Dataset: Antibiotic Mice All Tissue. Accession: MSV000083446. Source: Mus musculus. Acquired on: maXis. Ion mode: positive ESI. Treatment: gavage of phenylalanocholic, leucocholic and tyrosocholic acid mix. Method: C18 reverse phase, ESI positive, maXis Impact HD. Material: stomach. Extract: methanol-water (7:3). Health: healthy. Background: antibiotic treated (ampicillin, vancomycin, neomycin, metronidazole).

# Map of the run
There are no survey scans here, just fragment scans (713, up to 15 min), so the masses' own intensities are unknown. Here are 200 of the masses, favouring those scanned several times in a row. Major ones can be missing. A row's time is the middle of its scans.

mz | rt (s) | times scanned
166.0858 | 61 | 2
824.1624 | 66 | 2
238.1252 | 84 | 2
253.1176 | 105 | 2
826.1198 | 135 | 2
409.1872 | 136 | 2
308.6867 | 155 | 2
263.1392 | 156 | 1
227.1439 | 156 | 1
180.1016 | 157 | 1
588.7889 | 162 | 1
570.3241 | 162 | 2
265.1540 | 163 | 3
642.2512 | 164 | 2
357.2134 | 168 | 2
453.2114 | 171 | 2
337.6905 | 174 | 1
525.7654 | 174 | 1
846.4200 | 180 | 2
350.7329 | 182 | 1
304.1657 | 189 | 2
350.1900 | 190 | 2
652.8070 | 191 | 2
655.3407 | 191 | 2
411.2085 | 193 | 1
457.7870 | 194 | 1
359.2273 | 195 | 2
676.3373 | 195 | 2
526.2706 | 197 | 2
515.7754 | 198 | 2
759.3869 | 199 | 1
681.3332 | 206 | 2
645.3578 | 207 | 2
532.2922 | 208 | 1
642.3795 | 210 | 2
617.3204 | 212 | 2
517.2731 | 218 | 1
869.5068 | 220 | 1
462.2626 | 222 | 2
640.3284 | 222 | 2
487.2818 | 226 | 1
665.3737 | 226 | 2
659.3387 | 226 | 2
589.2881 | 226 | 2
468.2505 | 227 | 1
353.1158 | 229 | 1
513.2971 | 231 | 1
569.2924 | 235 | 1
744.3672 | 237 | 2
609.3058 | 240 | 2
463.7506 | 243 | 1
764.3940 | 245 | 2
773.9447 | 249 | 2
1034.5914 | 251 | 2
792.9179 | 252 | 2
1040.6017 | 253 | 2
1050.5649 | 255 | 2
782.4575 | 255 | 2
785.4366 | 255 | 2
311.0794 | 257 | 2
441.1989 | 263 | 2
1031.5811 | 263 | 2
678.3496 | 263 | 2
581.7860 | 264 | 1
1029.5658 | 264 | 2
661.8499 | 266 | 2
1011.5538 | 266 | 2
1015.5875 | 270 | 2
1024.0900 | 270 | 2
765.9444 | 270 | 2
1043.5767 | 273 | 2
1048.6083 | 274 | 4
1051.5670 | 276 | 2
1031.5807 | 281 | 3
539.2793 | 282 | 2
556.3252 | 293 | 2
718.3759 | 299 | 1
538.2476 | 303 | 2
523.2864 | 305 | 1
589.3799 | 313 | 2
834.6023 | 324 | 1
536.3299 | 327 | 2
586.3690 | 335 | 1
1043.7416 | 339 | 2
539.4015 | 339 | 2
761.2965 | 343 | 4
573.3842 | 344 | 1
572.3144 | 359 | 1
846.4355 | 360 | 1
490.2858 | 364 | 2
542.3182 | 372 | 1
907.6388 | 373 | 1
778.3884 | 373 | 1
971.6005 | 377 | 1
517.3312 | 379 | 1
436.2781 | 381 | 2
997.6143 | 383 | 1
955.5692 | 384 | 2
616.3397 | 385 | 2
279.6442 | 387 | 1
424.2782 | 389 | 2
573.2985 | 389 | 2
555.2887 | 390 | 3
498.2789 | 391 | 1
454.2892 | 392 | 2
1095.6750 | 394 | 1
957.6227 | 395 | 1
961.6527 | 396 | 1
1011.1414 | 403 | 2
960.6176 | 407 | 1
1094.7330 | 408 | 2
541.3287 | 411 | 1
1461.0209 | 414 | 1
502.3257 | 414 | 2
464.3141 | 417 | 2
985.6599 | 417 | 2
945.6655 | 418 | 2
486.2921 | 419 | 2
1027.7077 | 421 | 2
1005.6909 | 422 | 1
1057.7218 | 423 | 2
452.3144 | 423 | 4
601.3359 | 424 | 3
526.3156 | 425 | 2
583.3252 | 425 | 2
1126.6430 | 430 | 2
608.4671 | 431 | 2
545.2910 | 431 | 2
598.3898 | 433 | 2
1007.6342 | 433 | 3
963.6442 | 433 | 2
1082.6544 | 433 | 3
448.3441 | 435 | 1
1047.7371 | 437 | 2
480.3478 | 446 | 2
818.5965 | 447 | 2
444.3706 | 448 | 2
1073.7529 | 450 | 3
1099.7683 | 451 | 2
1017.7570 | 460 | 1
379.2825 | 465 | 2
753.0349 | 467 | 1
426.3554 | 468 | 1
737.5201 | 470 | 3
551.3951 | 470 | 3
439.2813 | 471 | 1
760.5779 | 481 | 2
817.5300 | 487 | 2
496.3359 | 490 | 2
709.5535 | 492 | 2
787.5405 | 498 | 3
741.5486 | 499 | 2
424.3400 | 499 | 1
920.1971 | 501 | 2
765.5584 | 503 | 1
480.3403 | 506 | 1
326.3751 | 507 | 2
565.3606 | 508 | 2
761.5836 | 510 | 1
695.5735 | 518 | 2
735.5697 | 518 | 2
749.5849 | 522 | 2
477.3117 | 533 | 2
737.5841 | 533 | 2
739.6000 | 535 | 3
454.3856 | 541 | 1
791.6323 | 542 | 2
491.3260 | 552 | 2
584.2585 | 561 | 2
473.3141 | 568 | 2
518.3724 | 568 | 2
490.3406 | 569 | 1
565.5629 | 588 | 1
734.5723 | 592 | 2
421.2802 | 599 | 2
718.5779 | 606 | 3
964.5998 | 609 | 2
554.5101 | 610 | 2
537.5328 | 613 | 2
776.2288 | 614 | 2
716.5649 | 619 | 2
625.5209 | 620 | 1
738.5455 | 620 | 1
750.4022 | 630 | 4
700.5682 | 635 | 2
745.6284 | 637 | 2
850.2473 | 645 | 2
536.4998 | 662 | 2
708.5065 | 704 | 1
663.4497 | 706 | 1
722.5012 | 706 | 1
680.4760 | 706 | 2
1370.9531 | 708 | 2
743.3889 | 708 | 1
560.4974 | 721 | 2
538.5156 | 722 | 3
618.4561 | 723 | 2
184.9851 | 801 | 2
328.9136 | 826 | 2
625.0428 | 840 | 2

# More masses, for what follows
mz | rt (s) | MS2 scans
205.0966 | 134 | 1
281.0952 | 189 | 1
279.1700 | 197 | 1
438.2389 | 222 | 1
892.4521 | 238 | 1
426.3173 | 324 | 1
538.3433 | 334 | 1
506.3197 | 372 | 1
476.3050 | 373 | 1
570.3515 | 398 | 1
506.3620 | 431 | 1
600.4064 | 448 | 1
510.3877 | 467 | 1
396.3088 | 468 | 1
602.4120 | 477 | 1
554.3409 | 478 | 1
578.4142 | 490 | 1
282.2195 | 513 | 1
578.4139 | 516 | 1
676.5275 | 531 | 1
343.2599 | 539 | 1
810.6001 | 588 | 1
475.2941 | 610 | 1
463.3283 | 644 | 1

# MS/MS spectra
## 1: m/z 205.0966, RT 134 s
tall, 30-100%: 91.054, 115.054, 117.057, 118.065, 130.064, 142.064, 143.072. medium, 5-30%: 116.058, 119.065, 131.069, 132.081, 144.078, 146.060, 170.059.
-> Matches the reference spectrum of Tryptophan. Formula C11H12N2O2, ion [M+H]+, structure NC(Cc1c[nH]c2ccccc12)C(=O)O.
Peak formulas, by exact mass:
91.054 C7H7+ loss of C4H6N2O2
115.054 C9H7+ loss of C2H6N2O2
118.065 C8H8N+ from *c1c[nH]c2ccccc12
130.064 C9H8N+ indolylmethyl (quinolinium)
132.081 C9H10N+ from *Cc1c[nH]c2ccccc12
142.064 C10H8N+ loss of CH5NO2
146.060 C9H8NO+ loss of C2H5NO
170.059 C11H8NO+ loss of H2O + NH3

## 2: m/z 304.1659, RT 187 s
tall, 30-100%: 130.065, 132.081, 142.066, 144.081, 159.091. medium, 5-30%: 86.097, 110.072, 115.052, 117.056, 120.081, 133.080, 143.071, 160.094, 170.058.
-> Tentatively tryptophylvaline, CC(C)C(NC(=O)C(N)Cc1c[nH]c2ccccc12)C(=O)O or a related isomer (C16H21N3O3, [M+H]+). Confidence 0.68.
Peak formulas, by exact mass:
86.097 C5H12N+
115.052 C9H7+ loss of C7H15N3O3
117.056 C5H9O3+ loss of C11H13N3
120.081 C8H10N+ loss of C8H12N2O3
130.065 C9H8N+ loss of C7H14N2O3
132.081 C9H10N+ loss of C7H12N2O3
143.071 C7H11O3+ loss of C9H11N3
144.081 C10H10N+ loss of C6H12N2O3
159.091 C10H11N2+ loss of C6H11NO3
170.058 C11H8NO+ loss of C5H14N2O2

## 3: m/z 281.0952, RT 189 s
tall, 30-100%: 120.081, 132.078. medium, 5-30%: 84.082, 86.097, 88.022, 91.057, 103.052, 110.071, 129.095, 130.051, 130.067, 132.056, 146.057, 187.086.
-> Tentatively 3-phenyl-2-(1,3-thiazolidine-4-carbonylamino)propanoic acid, O=C(O)C(Cc1ccccc1)NC(=O)C1CSCN1 or a related isomer (C13H16N2O3S, [M+H]+). Confidence 0.57. Likely class: Carboxylic acids and derivatives. A better scan would help confirm this.
Peak formulas, by exact mass:
84.082 C5H10N+ loss of C8H7NO3S
86.097 C5H12N+ loss of C8H5NO3S
88.022 C3H6NS+ loss of C10H11NO3
91.057 C4H11S+ loss of C9H6N2O3
103.052 C8H7+ loss of C5H10N2O3S
120.081 C8H10N+ loss of C5H7NO3S
130.051 C5H8NO3+ loss of C8H9NS
130.067 C6H12NS+ loss of C7H5NO3
187.086 C11H11N2O+ loss of C2H6O2S

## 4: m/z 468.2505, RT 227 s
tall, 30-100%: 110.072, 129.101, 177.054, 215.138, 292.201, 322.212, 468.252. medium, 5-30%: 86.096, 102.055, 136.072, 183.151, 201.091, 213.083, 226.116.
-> Tentatively COc1cc(C=CC(=O)NCCCCNCCCNC(=O)C=Cc2ccc(O)cc2)ccc1O or a related isomer (C26H33N3O5, [M+H]+). A better scan would help confirm this. Confidence 0.51.
Peak formulas, by exact mass:
86.096 C5H12N+
102.055 C4H8NO2+
110.072 C5H8N3+
129.101 C6H13N2O+
177.054 C10H9O3+
201.091 C13H13O2+
215.138 C10H19N2O3+
226.116 C10H16N3O3+
292.201 C16H26N3O2+ loss of C10H8O3
468.252 precursor
Candidates for C26H33N3O5 [M+H]+, with the chance of each:
COc1cc(C=CC(=O)NCCCCNCCCNC(=O)C=Cc2ccc(O)cc2)ccc1O 0.05
COc1cc(C=CC(=O)NCCCNCCCCNC(=O)C=Cc2ccc(O)cc2)ccc1O 0.04
COc1cc(C=CC(=O)N(CCCCN)CCCNC(=O)C=Cc2ccc(O)cc2)ccc1O 0.03
COc1cc(C=CC(=O)N(CCCN)CCCCNC(=O)C=Cc2ccc(O)cc2)ccc1O 0.03
none of these 0.85

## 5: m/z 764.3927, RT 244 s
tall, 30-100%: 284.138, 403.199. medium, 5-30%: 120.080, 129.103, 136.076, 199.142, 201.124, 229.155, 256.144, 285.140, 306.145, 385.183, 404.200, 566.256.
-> Likely CC(C)C(N)C(=O)NC(C(=O)NC(Cc1ccc(O)cc1)C(=O)N1CCCC1C(=O)NC(Cc1c[nH]c2ccccc12)C(=O)NC(C(=O)O)C(C)O)C(C)C or a close isomer (C39H53N7O9, [M+H]+). Confidence 0.71. Likely class: Polypeptides.
Peak formulas, by exact mass:
120.080 C8H10N+
129.103 C6H13N2O+
136.076 C8H10NO+
199.142 C10H19N2O2+
201.124 C9H17N2O3+
256.144 C15H18N3O+
284.138 C16H18N3O2+

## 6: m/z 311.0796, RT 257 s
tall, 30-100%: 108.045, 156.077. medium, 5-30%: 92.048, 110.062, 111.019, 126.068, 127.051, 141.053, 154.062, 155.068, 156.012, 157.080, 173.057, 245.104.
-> [M+H]+ of Sulfadimethoxine (C12H14N4O4S); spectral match. COc1cc(NS(=O)(=O)c2ccc(N)cc2)nc(OC)n1 The isomer Sulfadoxine (COc1ncnc(NS(=O)(=O)c2ccc(N)cc2)c1OC) fits about as well.
Peak formulas, by exact mass:
92.048 C6H6N+
108.045 C6H6NO+
127.051 C5H7N2O2+ loss of C7H8N2O2S
141.053 C7H9O3+ loss of C5H6N4OS
156.012 C6H6NO2S+ loss of C6H9N3O2
245.104 C12H13N4O2+ loss of H2O2S

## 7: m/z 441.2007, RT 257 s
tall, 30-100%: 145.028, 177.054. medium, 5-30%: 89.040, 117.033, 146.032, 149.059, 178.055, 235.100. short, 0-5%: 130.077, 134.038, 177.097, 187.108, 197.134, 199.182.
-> Likely Diferuloyl putrescine, COc1cc(C=CC(=O)NCCCCNC(=O)C=Cc2ccc(O)c(OC)c2)ccc1O (C24H28N2O6, [M+H]+). Confidence 0.82.
Peak formulas, by exact mass:
89.040 C7H5+
117.033 C8H5O+
145.028 C9H5O2+
149.059 C9H9O2+ from *C=Cc1ccc(O)c(OC)c1
177.054 C10H9O3+ feruloyl acylium
Candidates for C24H28N2O6 [M+H]+, with the chance of each:
Diferuloyl putrescine, COc1cc(C=CC(=O)NCCCCNC(=O)C=Cc2ccc(O)c(OC)c2)ccc1O 0.82
none of these 0.18

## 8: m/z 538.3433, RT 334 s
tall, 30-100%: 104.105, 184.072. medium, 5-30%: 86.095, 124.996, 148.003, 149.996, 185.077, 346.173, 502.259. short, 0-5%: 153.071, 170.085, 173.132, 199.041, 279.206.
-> Likely the lipid LPC 18:1;O (C26H52NO8P, [M+H]+). Confidence 0.86.
Peak formulas, by exact mass:
86.095 C5H12N+
104.105 C5H14NO+
149.996 C3H5NO4P+
153.071 C12H9+
173.132 C13H17+
184.072 C5H15NO4P+

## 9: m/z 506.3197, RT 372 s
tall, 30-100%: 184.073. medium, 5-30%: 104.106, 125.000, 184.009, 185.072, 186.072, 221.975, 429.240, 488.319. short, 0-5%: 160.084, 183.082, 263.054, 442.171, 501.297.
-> [M+H]+ of LPC 17:2, C25H48NO7P (rule-based lipid annotation).
Peak formulas, by exact mass:
104.106 C5H14NO+
125.000 C2H6O4P+
429.240 C22H38O6P+

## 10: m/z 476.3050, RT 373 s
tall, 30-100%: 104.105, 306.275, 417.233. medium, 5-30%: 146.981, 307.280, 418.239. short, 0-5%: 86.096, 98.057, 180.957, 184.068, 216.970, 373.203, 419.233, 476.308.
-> A weak lead: LPC O-14:0, C22H48NO6P, [M+Na]+. Confidence 0.67.
Peak formulas, by exact mass:
104.105 C5H14NO+
146.981 C2H5NaO4P+
417.233 C19H39NaO6P+ loss of C3H9N
476.308 precursor

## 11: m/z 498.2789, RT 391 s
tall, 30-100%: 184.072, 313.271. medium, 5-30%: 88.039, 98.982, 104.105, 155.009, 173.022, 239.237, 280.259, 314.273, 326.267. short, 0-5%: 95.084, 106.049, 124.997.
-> A weak lead: LPS 16:0, C22H44NO9P, [M+H]+. Confidence 0.69.
Peak formulas, by exact mass:
88.039 C3H6NO2+
95.084 C7H11+
98.982 H4O4P+
104.105 C5H14NO+
106.049 C3H8NO3+
155.009 C3H8O5P+
184.072 C5H15NO4P+
239.237 C16H31O+
313.271 C19H37O3+ loss of C3H8NO6P
326.267 C19H36NO3+ loss of C3H9O6P

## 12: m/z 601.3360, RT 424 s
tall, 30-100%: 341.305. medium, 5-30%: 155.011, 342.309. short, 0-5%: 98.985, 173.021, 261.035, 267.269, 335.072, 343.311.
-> Likely the lipid LPI 18:0 (C27H53O12P, [M+H]+). Confidence 0.78.
Peak formulas, by exact mass:
98.985 H4O4P+
267.269 C18H35O+
341.305 C21H41O3+

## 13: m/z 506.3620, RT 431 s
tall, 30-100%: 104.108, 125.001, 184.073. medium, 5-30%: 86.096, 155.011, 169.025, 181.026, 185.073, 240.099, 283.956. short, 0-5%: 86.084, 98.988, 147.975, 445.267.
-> [M+H]+ of LPC O-18:2, C26H52NO6P. Confidence 0.93.
Peak formulas, by exact mass:
86.096 C5H12N+
104.108 C5H14NO+
125.001 C2H6O4P+
169.025 C4H10O5P+

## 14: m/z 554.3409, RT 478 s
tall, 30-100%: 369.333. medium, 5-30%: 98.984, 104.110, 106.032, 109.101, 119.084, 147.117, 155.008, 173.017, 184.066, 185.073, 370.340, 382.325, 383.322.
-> Likely the lipid LPS 20:0 (C26H52NO9P, [M+H]+). Confidence 0.73.
Peak formulas, by exact mass:
98.984 H4O4P+
109.101 C8H13+
119.084 C9H11+
147.117 C11H15+
155.008 C3H8O5P+
369.333 C23H45O3+ loss of C3H8NO6P

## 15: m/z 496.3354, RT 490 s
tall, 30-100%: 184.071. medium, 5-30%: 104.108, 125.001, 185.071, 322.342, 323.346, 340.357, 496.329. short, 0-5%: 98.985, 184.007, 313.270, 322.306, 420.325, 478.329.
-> lysophosphatidylcholine; LPC 16:0; C24H50NO7P; [M+H]+.
Peak formulas, by exact mass:
104.108 C5H14NO+
184.071 C5H15NO4P+
313.270 C19H37O3+ loss of C5H14NO4P
322.342 C22H44N+ loss of C2H7O7P
340.357 C22H46NO+ loss of C2H5O6P

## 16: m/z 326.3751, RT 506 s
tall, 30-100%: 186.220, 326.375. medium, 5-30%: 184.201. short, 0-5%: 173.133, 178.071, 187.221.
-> [M]+ of C22H48N: Didecyl-dimethylammonium, CCCCCCCCCC[N+](C)(C)CCCCCCCCCC, or an isomer much like it. Confidence 0.95.
Peak formulas, by exact mass:
186.220 C12H28N+ loss of C10H20
326.375 precursor
Candidates for C22H48N [M]+, with the chance of each:
Didecyl-dimethylammonium, CCCCCCCCCC[N+](C)(C)CCCCCCCCCC 0.48
none of these 0.52

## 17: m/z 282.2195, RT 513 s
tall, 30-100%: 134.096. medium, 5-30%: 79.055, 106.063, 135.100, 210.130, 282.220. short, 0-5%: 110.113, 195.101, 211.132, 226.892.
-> Tentatively N-phenyl-4-(2,4,4-trimethylpentan-2-yl)aniline, CC(C)(C)CC(C)(C)c1ccc(Nc2ccccc2)cc1 (C20H27N, [M+H]+). Confidence 0.57. Likely class: Benzene and substituted derivatives.
Peak formulas, by exact mass:
79.055 C6H7+
106.063 C7H8N+ loss of C13H20
134.096 C9H12N+ loss of C11H16
282.220 precursor
Candidates for C20H27N [M+H]+, with the chance of each:
N-phenyl-4-(2,4,4-trimethylpentan-2-yl)aniline, CC(C)(C)CC(C)(C)c1ccc(Nc2ccccc2)cc1 0.57
DBDPA, CC(C)(C)c1ccc(Nc2ccc(C(C)(C)C)cc2)cc1 0.10
4-(2-methylheptan-2-yl)-N-phenylaniline, CCCCCC(C)(C)c1ccc(Nc2ccccc2)cc1 0.06
none of these 0.27

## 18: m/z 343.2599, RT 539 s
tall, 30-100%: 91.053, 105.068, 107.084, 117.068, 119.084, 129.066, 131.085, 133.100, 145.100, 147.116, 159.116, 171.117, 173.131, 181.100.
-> A weak lead: FA 22:6 methyl ester, C23H34O2, [M+H]+. Confidence 0.58.
Peak formulas, by exact mass:
91.053 C7H7+
105.068 C8H9+
107.084 C8H11+
117.068 C9H9+
119.084 C9H11+
131.085 C10H11+
133.100 C10H13+
145.100 C11H13+ loss of C12H22O2
147.116 C11H15+ loss of C12H20O2
159.116 C12H15+ loss of C11H20O2
171.117 C13H15+ loss of C10H20O2
173.131 C13H17+ loss of C10H18O2
181.100 C14H13+

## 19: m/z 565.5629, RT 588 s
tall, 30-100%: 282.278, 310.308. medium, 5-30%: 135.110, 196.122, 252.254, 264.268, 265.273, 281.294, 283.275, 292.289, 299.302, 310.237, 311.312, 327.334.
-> Likely N-[2-(hexadecanoylamino)ethyl]octadecanamide, CCCCCCCCCCCCCCCCCC(=O)NCCNC(=O)CCCCCCCCCCCCCCC or a close isomer (C36H72N2O2, [M+H]+). Confidence 0.71.
Peak formulas, by exact mass:
135.110 C5H15N2O2+
264.268 C18H34N+
281.294 C18H37N2+
282.278 C18H36NO+
283.275 C17H35N2O+
299.302 C18H39N2O+
310.308 C20H40NO+
327.334 C20H43N2O+

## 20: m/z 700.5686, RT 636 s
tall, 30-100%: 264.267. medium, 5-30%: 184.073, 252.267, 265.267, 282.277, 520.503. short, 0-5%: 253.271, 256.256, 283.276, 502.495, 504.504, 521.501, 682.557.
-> Fragments are those of a hexosylceramide. Mass fits HexCer 18:1;O2/16:0, C40H77NO8, as [M+H]+.
Peak formulas, by exact mass:
252.267 C17H34N+
264.267 C18H34N+
282.277 C18H36NO+
502.495 C34H64NO+ loss of C6H14O7
520.503 C34H66NO2+ loss of C6H12O6

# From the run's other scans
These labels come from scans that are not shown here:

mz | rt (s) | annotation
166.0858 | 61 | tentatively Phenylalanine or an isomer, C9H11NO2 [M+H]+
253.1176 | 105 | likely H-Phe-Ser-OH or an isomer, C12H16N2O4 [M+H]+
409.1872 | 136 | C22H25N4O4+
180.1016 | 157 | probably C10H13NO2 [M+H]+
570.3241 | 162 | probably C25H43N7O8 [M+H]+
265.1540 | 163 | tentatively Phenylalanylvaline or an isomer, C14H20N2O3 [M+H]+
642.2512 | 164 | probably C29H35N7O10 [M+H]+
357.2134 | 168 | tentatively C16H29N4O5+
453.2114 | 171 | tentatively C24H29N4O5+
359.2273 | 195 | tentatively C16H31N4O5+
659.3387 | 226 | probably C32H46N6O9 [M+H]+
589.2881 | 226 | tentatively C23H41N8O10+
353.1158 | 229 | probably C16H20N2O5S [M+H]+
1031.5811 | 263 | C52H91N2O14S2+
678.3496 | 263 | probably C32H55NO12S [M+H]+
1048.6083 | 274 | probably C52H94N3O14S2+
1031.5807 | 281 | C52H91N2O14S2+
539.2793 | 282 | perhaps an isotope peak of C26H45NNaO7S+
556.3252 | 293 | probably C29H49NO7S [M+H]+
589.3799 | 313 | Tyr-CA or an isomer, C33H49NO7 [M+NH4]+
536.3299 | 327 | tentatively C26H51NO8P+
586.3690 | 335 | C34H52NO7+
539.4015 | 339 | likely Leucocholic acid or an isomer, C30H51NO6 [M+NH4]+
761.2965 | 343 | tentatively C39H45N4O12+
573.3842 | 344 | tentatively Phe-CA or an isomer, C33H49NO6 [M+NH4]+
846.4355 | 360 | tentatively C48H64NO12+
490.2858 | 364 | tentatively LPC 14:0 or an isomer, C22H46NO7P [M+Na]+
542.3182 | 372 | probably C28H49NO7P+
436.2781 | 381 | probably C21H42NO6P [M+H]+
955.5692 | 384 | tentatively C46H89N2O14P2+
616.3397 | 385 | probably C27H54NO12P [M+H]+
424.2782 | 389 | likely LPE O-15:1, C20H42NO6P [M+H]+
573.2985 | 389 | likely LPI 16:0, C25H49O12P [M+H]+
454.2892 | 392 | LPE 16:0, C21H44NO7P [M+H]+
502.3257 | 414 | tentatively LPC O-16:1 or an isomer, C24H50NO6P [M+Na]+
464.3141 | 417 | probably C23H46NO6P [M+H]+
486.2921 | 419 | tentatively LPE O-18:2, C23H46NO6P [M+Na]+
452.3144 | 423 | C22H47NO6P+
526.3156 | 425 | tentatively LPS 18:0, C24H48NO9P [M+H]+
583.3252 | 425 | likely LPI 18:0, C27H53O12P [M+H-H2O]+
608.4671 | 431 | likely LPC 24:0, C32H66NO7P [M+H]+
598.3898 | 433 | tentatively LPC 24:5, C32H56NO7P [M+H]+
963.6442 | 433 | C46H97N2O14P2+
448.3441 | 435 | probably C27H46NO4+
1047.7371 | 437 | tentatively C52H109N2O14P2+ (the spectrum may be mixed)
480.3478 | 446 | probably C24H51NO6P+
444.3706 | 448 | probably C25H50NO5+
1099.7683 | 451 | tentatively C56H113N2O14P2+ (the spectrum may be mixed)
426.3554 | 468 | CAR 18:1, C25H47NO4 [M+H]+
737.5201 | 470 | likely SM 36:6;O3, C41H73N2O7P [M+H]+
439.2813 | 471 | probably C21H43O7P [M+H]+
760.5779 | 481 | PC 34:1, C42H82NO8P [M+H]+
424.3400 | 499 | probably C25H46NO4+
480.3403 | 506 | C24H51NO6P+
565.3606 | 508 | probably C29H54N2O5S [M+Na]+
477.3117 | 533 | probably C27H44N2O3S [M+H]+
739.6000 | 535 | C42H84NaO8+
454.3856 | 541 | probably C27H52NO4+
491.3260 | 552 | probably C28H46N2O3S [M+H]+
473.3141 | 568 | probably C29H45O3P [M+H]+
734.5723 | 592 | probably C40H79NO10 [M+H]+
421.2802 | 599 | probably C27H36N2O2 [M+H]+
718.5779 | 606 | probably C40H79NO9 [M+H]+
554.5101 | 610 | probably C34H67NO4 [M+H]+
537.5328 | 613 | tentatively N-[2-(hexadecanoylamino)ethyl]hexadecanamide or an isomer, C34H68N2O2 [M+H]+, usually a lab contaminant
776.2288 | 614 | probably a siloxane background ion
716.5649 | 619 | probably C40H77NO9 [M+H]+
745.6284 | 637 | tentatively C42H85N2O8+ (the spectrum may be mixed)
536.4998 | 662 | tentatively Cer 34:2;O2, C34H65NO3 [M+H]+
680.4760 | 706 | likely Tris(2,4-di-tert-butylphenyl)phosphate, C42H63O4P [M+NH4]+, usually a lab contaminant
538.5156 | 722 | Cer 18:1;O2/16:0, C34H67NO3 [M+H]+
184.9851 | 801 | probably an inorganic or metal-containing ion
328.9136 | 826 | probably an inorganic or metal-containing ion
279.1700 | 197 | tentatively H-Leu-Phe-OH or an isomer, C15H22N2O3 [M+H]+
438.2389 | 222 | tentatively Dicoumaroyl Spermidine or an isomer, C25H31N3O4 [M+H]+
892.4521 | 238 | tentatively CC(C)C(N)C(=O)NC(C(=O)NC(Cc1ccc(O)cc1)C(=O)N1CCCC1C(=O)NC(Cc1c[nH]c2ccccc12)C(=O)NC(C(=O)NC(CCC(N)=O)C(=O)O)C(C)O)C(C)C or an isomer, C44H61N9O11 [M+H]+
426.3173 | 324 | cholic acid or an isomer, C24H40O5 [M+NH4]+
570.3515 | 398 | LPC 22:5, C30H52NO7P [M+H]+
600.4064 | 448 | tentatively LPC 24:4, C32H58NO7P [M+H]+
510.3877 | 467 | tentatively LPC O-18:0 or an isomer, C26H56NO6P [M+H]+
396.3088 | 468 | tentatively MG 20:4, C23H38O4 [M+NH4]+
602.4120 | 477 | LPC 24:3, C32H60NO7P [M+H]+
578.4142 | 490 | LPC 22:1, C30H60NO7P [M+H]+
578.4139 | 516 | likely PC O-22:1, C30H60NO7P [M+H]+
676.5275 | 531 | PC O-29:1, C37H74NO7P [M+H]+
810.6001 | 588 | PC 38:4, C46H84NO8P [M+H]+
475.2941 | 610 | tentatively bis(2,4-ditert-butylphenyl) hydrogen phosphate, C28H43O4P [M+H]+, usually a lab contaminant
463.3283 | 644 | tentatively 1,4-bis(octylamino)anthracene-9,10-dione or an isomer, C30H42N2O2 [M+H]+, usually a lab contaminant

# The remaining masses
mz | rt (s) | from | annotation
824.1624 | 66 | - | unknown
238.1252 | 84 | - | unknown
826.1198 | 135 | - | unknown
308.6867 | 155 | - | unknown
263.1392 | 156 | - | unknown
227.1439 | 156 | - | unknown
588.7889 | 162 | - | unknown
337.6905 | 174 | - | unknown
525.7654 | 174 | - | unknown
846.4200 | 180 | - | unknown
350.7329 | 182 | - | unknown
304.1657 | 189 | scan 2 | tentatively tryptophylvaline or an isomer, C16H21N3O3 [M+H]+
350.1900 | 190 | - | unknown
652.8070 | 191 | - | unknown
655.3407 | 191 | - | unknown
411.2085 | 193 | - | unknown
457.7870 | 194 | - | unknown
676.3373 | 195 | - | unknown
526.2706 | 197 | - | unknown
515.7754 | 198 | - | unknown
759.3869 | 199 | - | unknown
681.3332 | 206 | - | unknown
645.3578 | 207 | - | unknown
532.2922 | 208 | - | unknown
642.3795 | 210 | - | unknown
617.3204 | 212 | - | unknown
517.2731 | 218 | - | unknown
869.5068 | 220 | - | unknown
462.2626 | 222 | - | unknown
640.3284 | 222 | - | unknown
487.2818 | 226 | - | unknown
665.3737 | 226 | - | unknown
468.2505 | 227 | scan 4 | tentatively COc1cc(C=CC(=O)NCCCCNCCCNC(=O)C=Cc2ccc(O)cc2)ccc1O or an isomer, C26H33N3O5 [M+H]+
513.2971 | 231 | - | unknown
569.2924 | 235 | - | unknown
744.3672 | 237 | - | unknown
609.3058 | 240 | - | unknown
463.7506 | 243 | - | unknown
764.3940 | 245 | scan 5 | likely CC(C)C(N)C(=O)NC(C(=O)NC(Cc1ccc(O)cc1)C(=O)N1CCCC1C(=O)NC(Cc1c[nH]c2ccccc12)C(=O)NC(C(=O)O)C(C)O)C(C)C or an isomer, C39H53N7O9 [M+H]+
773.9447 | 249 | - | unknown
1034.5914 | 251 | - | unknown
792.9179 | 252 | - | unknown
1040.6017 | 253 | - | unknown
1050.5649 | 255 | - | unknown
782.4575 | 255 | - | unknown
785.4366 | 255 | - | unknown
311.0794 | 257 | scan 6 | putatively Sulfadimethoxine or an isomer, C12H14N4O4S [M+H]+, often an added standard
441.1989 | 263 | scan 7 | likely Diferuloyl putrescine, C24H28N2O6 [M+H]+
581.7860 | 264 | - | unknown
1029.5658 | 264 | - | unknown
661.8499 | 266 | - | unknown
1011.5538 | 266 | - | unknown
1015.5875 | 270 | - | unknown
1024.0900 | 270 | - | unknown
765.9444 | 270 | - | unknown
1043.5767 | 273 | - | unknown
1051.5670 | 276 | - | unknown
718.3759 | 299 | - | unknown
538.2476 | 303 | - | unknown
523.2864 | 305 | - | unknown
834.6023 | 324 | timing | probably [2M+NH4]+ of the molecule that gives 426.3173 (cholic acid or an isomer)
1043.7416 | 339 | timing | probably [2M+H]+ of the molecule that gives 539.4015 (likely Leucocholic acid or an isomer)
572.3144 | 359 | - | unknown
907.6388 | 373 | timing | probably [2M+H]+ of the molecule that gives 476.3050 (tentatively LPC O-14:0)
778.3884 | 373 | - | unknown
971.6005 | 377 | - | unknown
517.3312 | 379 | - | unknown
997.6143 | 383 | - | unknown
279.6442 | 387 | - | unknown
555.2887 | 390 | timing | probably [M+H-H2O]+ of the molecule that gives 573.2985 (likely LPI 16:0)
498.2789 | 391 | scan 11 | tentatively LPS 16:0, C22H44NO9P [M+H]+
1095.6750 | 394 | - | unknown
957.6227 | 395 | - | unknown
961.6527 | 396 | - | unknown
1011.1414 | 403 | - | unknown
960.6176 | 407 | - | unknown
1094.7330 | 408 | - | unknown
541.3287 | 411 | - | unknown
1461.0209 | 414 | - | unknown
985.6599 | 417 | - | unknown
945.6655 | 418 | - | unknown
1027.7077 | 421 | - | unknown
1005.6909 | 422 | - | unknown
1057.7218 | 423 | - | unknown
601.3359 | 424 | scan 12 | likely LPI 18:0, C27H53O12P [M+H]+
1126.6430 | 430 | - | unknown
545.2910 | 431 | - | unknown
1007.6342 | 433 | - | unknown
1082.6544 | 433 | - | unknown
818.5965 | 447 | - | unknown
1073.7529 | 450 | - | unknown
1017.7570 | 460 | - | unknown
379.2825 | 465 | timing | probably [M+H]+ of the molecule that gives 396.3088 (tentatively MG 20:4)
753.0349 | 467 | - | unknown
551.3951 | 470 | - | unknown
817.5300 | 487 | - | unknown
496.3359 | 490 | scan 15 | LPC 16:0, C24H50NO7P [M+H]+
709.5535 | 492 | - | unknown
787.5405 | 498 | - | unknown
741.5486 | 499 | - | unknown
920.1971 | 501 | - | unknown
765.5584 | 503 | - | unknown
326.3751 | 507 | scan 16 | Didecyl-dimethylammonium or an isomer, C22H48N [M]+, usually a lab contaminant
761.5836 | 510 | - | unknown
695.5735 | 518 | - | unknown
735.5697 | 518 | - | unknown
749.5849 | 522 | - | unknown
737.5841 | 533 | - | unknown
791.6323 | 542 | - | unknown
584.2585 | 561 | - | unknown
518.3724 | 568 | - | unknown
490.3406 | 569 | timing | probably [M+NH4]+ of the molecule that gives 473.3141 (C29H45O3P)
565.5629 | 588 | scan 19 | likely N-[2-(hexadecanoylamino)ethyl]octadecanamide or an isomer, C36H72N2O2 [M+H]+, usually a lab contaminant
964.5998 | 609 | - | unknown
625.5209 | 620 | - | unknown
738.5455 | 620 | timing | probably [M+Na]+ of the molecule that gives 716.5649 (C40H77NO9)
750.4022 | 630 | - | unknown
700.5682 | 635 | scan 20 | HexCer 18:1;O2/16:0, C40H77NO8 [M+H]+
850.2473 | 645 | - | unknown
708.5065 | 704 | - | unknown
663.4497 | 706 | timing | probably [M+H]+ of the molecule that gives 680.4760 (likely Tris(2,4-di-tert-butylphenyl)phosphate), usually a lab contaminant
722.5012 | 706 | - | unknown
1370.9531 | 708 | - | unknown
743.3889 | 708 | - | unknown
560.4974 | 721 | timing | probably [M+Na]+ of the molecule that gives 538.5156 (Cer 18:1;O2/16:0)
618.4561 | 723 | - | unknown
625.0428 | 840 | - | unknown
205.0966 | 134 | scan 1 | putatively Tryptophan, C11H12N2O2 [M+H]+
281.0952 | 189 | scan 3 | tentatively 3-phenyl-2-(1,3-thiazolidine-4-carbonylamino)propanoic acid or an isomer, C13H16N2O3S [M+H]+
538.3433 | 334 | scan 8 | likely LPC 18:1;O, C26H52NO8P [M+H]+
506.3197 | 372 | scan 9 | LPC 17:2, C25H48NO7P [M+H]+
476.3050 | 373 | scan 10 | tentatively LPC O-14:0, C22H48NO6P [M+Na]+
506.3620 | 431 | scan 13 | LPC O-18:2, C26H52NO6P [M+H]+
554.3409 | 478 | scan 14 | likely LPS 20:0, C26H52NO9P [M+H]+
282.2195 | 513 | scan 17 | tentatively N-phenyl-4-(2,4,4-trimethylpentan-2-yl)aniline, C20H27N [M+H]+, usually a lab contaminant
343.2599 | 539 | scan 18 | tentatively FA 22:6 methyl ester, C23H34O2 [M+H]+

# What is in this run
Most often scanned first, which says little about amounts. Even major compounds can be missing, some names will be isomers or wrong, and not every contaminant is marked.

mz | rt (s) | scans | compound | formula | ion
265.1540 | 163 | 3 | tentatively Phenylalanylvaline or an isomer | C14H20N2O3 | [M+H]+
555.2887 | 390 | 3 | likely LPI 16:0 | C25H49O12P | probably [M+H-H2O]+
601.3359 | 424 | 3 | likely LPI 18:0 | C27H53O12P | [M+H]+
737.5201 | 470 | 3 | likely SM 36:6;O3 | C41H73N2O7P | [M+H]+
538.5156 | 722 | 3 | Cer 18:1;O2/16:0 | C34H67NO3 | [M+H]+
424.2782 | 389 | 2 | likely LPE O-15:1 | C20H42NO6P | [M+H]+
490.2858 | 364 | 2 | tentatively LPC 14:0 or an isomer | C22H46NO7P | [M+Na]+
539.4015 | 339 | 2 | likely Leucocholic acid or an isomer | C30H51NO6 | [M+NH4]+
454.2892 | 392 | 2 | LPE 16:0 | C21H44NO7P | [M+H]+
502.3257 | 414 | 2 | tentatively LPC O-16:1 or an isomer | C24H50NO6P | [M+Na]+
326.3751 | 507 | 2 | Didecyl-dimethylammonium or an isomer, usually a lab contaminant | C22H48N | [M]+
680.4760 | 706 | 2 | likely Tris(2,4-di-tert-butylphenyl)phosphate, usually a lab contaminant | C42H63O4P | [M+NH4]+
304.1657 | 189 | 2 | tentatively tryptophylvaline or an isomer | C16H21N3O3 | [M+H]+
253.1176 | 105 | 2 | likely H-Phe-Ser-OH or an isomer | C12H16N2O4 | [M+H]+
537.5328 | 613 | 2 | tentatively N-[2-(hexadecanoylamino)ethyl]hexadecanamide or an isomer, usually a lab contaminant | C34H68N2O2 | [M+H]+
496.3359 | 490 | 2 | LPC 16:0 | C24H50NO7P | [M+H]+
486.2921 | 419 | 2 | tentatively LPE O-18:2 | C23H46NO6P | [M+Na]+
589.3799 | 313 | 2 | Tyr-CA or an isomer | C33H49NO7 | [M+NH4]+
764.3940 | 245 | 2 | likely CC(C)C(N)C(=O)NC(C(=O)NC(Cc1ccc(O)cc1)C(=O)N1CCCC1C(=O)NC(Cc1c[nH]c2ccccc12)C(=O)NC(C(=O)O)C(C)O)C(C)C or an isomer | C39H53N7O9 | [M+H]+
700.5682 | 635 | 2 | HexCer 18:1;O2/16:0 | C40H77NO8 | [M+H]+
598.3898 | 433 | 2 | tentatively LPC 24:5 | C32H56NO7P | [M+H]+
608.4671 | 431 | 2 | likely LPC 24:0 | C32H66NO7P | [M+H]+
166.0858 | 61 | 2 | tentatively Phenylalanine or an isomer | C9H11NO2 | [M+H]+
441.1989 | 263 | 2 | likely Diferuloyl putrescine | C24H28N2O6 | [M+H]+
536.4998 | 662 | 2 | tentatively Cer 34:2;O2 | C34H65NO3 | [M+H]+
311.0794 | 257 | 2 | putatively Sulfadimethoxine or an isomer, often an added standard | C12H14N4O4S | [M+H]+
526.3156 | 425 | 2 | tentatively LPS 18:0 | C24H48NO9P | [M+H]+
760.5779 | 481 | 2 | PC 34:1 | C42H82NO8P | [M+H]+
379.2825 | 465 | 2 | tentatively MG 20:4 | C23H38O4 | probably [M+H]+
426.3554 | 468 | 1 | CAR 18:1 | C25H47NO4 | [M+H]+
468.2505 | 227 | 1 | tentatively COc1cc(C=CC(=O)NCCCCNCCCNC(=O)C=Cc2ccc(O)cc2)ccc1O or an isomer | C26H33N3O5 | [M+H]+
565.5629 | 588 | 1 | likely N-[2-(hexadecanoylamino)ethyl]octadecanamide or an isomer, usually a lab contaminant | C36H72N2O2 | [M+H]+
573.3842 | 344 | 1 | tentatively Phe-CA or an isomer | C33H49NO6 | [M+NH4]+
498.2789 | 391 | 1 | tentatively LPS 16:0 | C22H44NO9P | [M+H]+
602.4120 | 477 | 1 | LPC 24:3 | C32H60NO7P | [M+H]+
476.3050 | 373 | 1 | tentatively LPC O-14:0 | C22H48NO6P | [M+Na]+
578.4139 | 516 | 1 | likely PC O-22:1 | C30H60NO7P | [M+H]+
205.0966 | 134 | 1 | putatively Tryptophan | C11H12N2O2 | [M+H]+
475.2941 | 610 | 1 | tentatively bis(2,4-ditert-butylphenyl) hydrogen phosphate, usually a lab contaminant | C28H43O4P | [M+H]+
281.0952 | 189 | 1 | tentatively 3-phenyl-2-(1,3-thiazolidine-4-carbonylamino)propanoic acid or an isomer | C13H16N2O3S | [M+H]+
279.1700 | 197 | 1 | tentatively H-Leu-Phe-OH or an isomer | C15H22N2O3 | [M+H]+
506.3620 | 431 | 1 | LPC O-18:2 | C26H52NO6P | [M+H]+
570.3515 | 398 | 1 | LPC 22:5 | C30H52NO7P | [M+H]+
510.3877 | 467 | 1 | tentatively LPC O-18:0 or an isomer | C26H56NO6P | [M+H]+
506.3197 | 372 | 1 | LPC 17:2 | C25H48NO7P | [M+H]+
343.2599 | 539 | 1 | tentatively FA 22:6 methyl ester | C23H34O2 | [M+H]+
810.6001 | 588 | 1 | PC 38:4 | C46H84NO8P | [M+H]+
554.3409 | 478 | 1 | likely LPS 20:0 | C26H52NO9P | [M+H]+
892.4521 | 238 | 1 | tentatively CC(C)C(N)C(=O)NC(C(=O)NC(Cc1ccc(O)cc1)C(=O)N1CCCC1C(=O)NC(Cc1c[nH]c2ccccc12)C(=O)NC(C(=O)NC(CCC(N)=O)C(=O)O)C(C)O)C(C)C or an isomer | C44H61N9O11 | [M+H]+
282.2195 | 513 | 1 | tentatively N-phenyl-4-(2,4,4-trimethylpentan-2-yl)aniline, usually a lab contaminant | C20H27N | [M+H]+
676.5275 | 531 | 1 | PC O-29:1 | C37H74NO7P | [M+H]+
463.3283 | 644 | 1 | tentatively 1,4-bis(octylamino)anthracene-9,10-dione or an isomer, usually a lab contaminant | C30H42N2O2 | [M+H]+
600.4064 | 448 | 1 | tentatively LPC 24:4 | C32H58NO7P | [M+H]+
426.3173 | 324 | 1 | cholic acid or an isomer | C24H40O5 | [M+NH4]+
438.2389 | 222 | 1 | tentatively Dicoumaroyl Spermidine or an isomer | C25H31N3O4 | [M+H]+
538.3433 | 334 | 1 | likely LPC 18:1;O | C26H52NO8P | [M+H]+
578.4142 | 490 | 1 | LPC 22:1 | C30H60NO7P | [M+H]+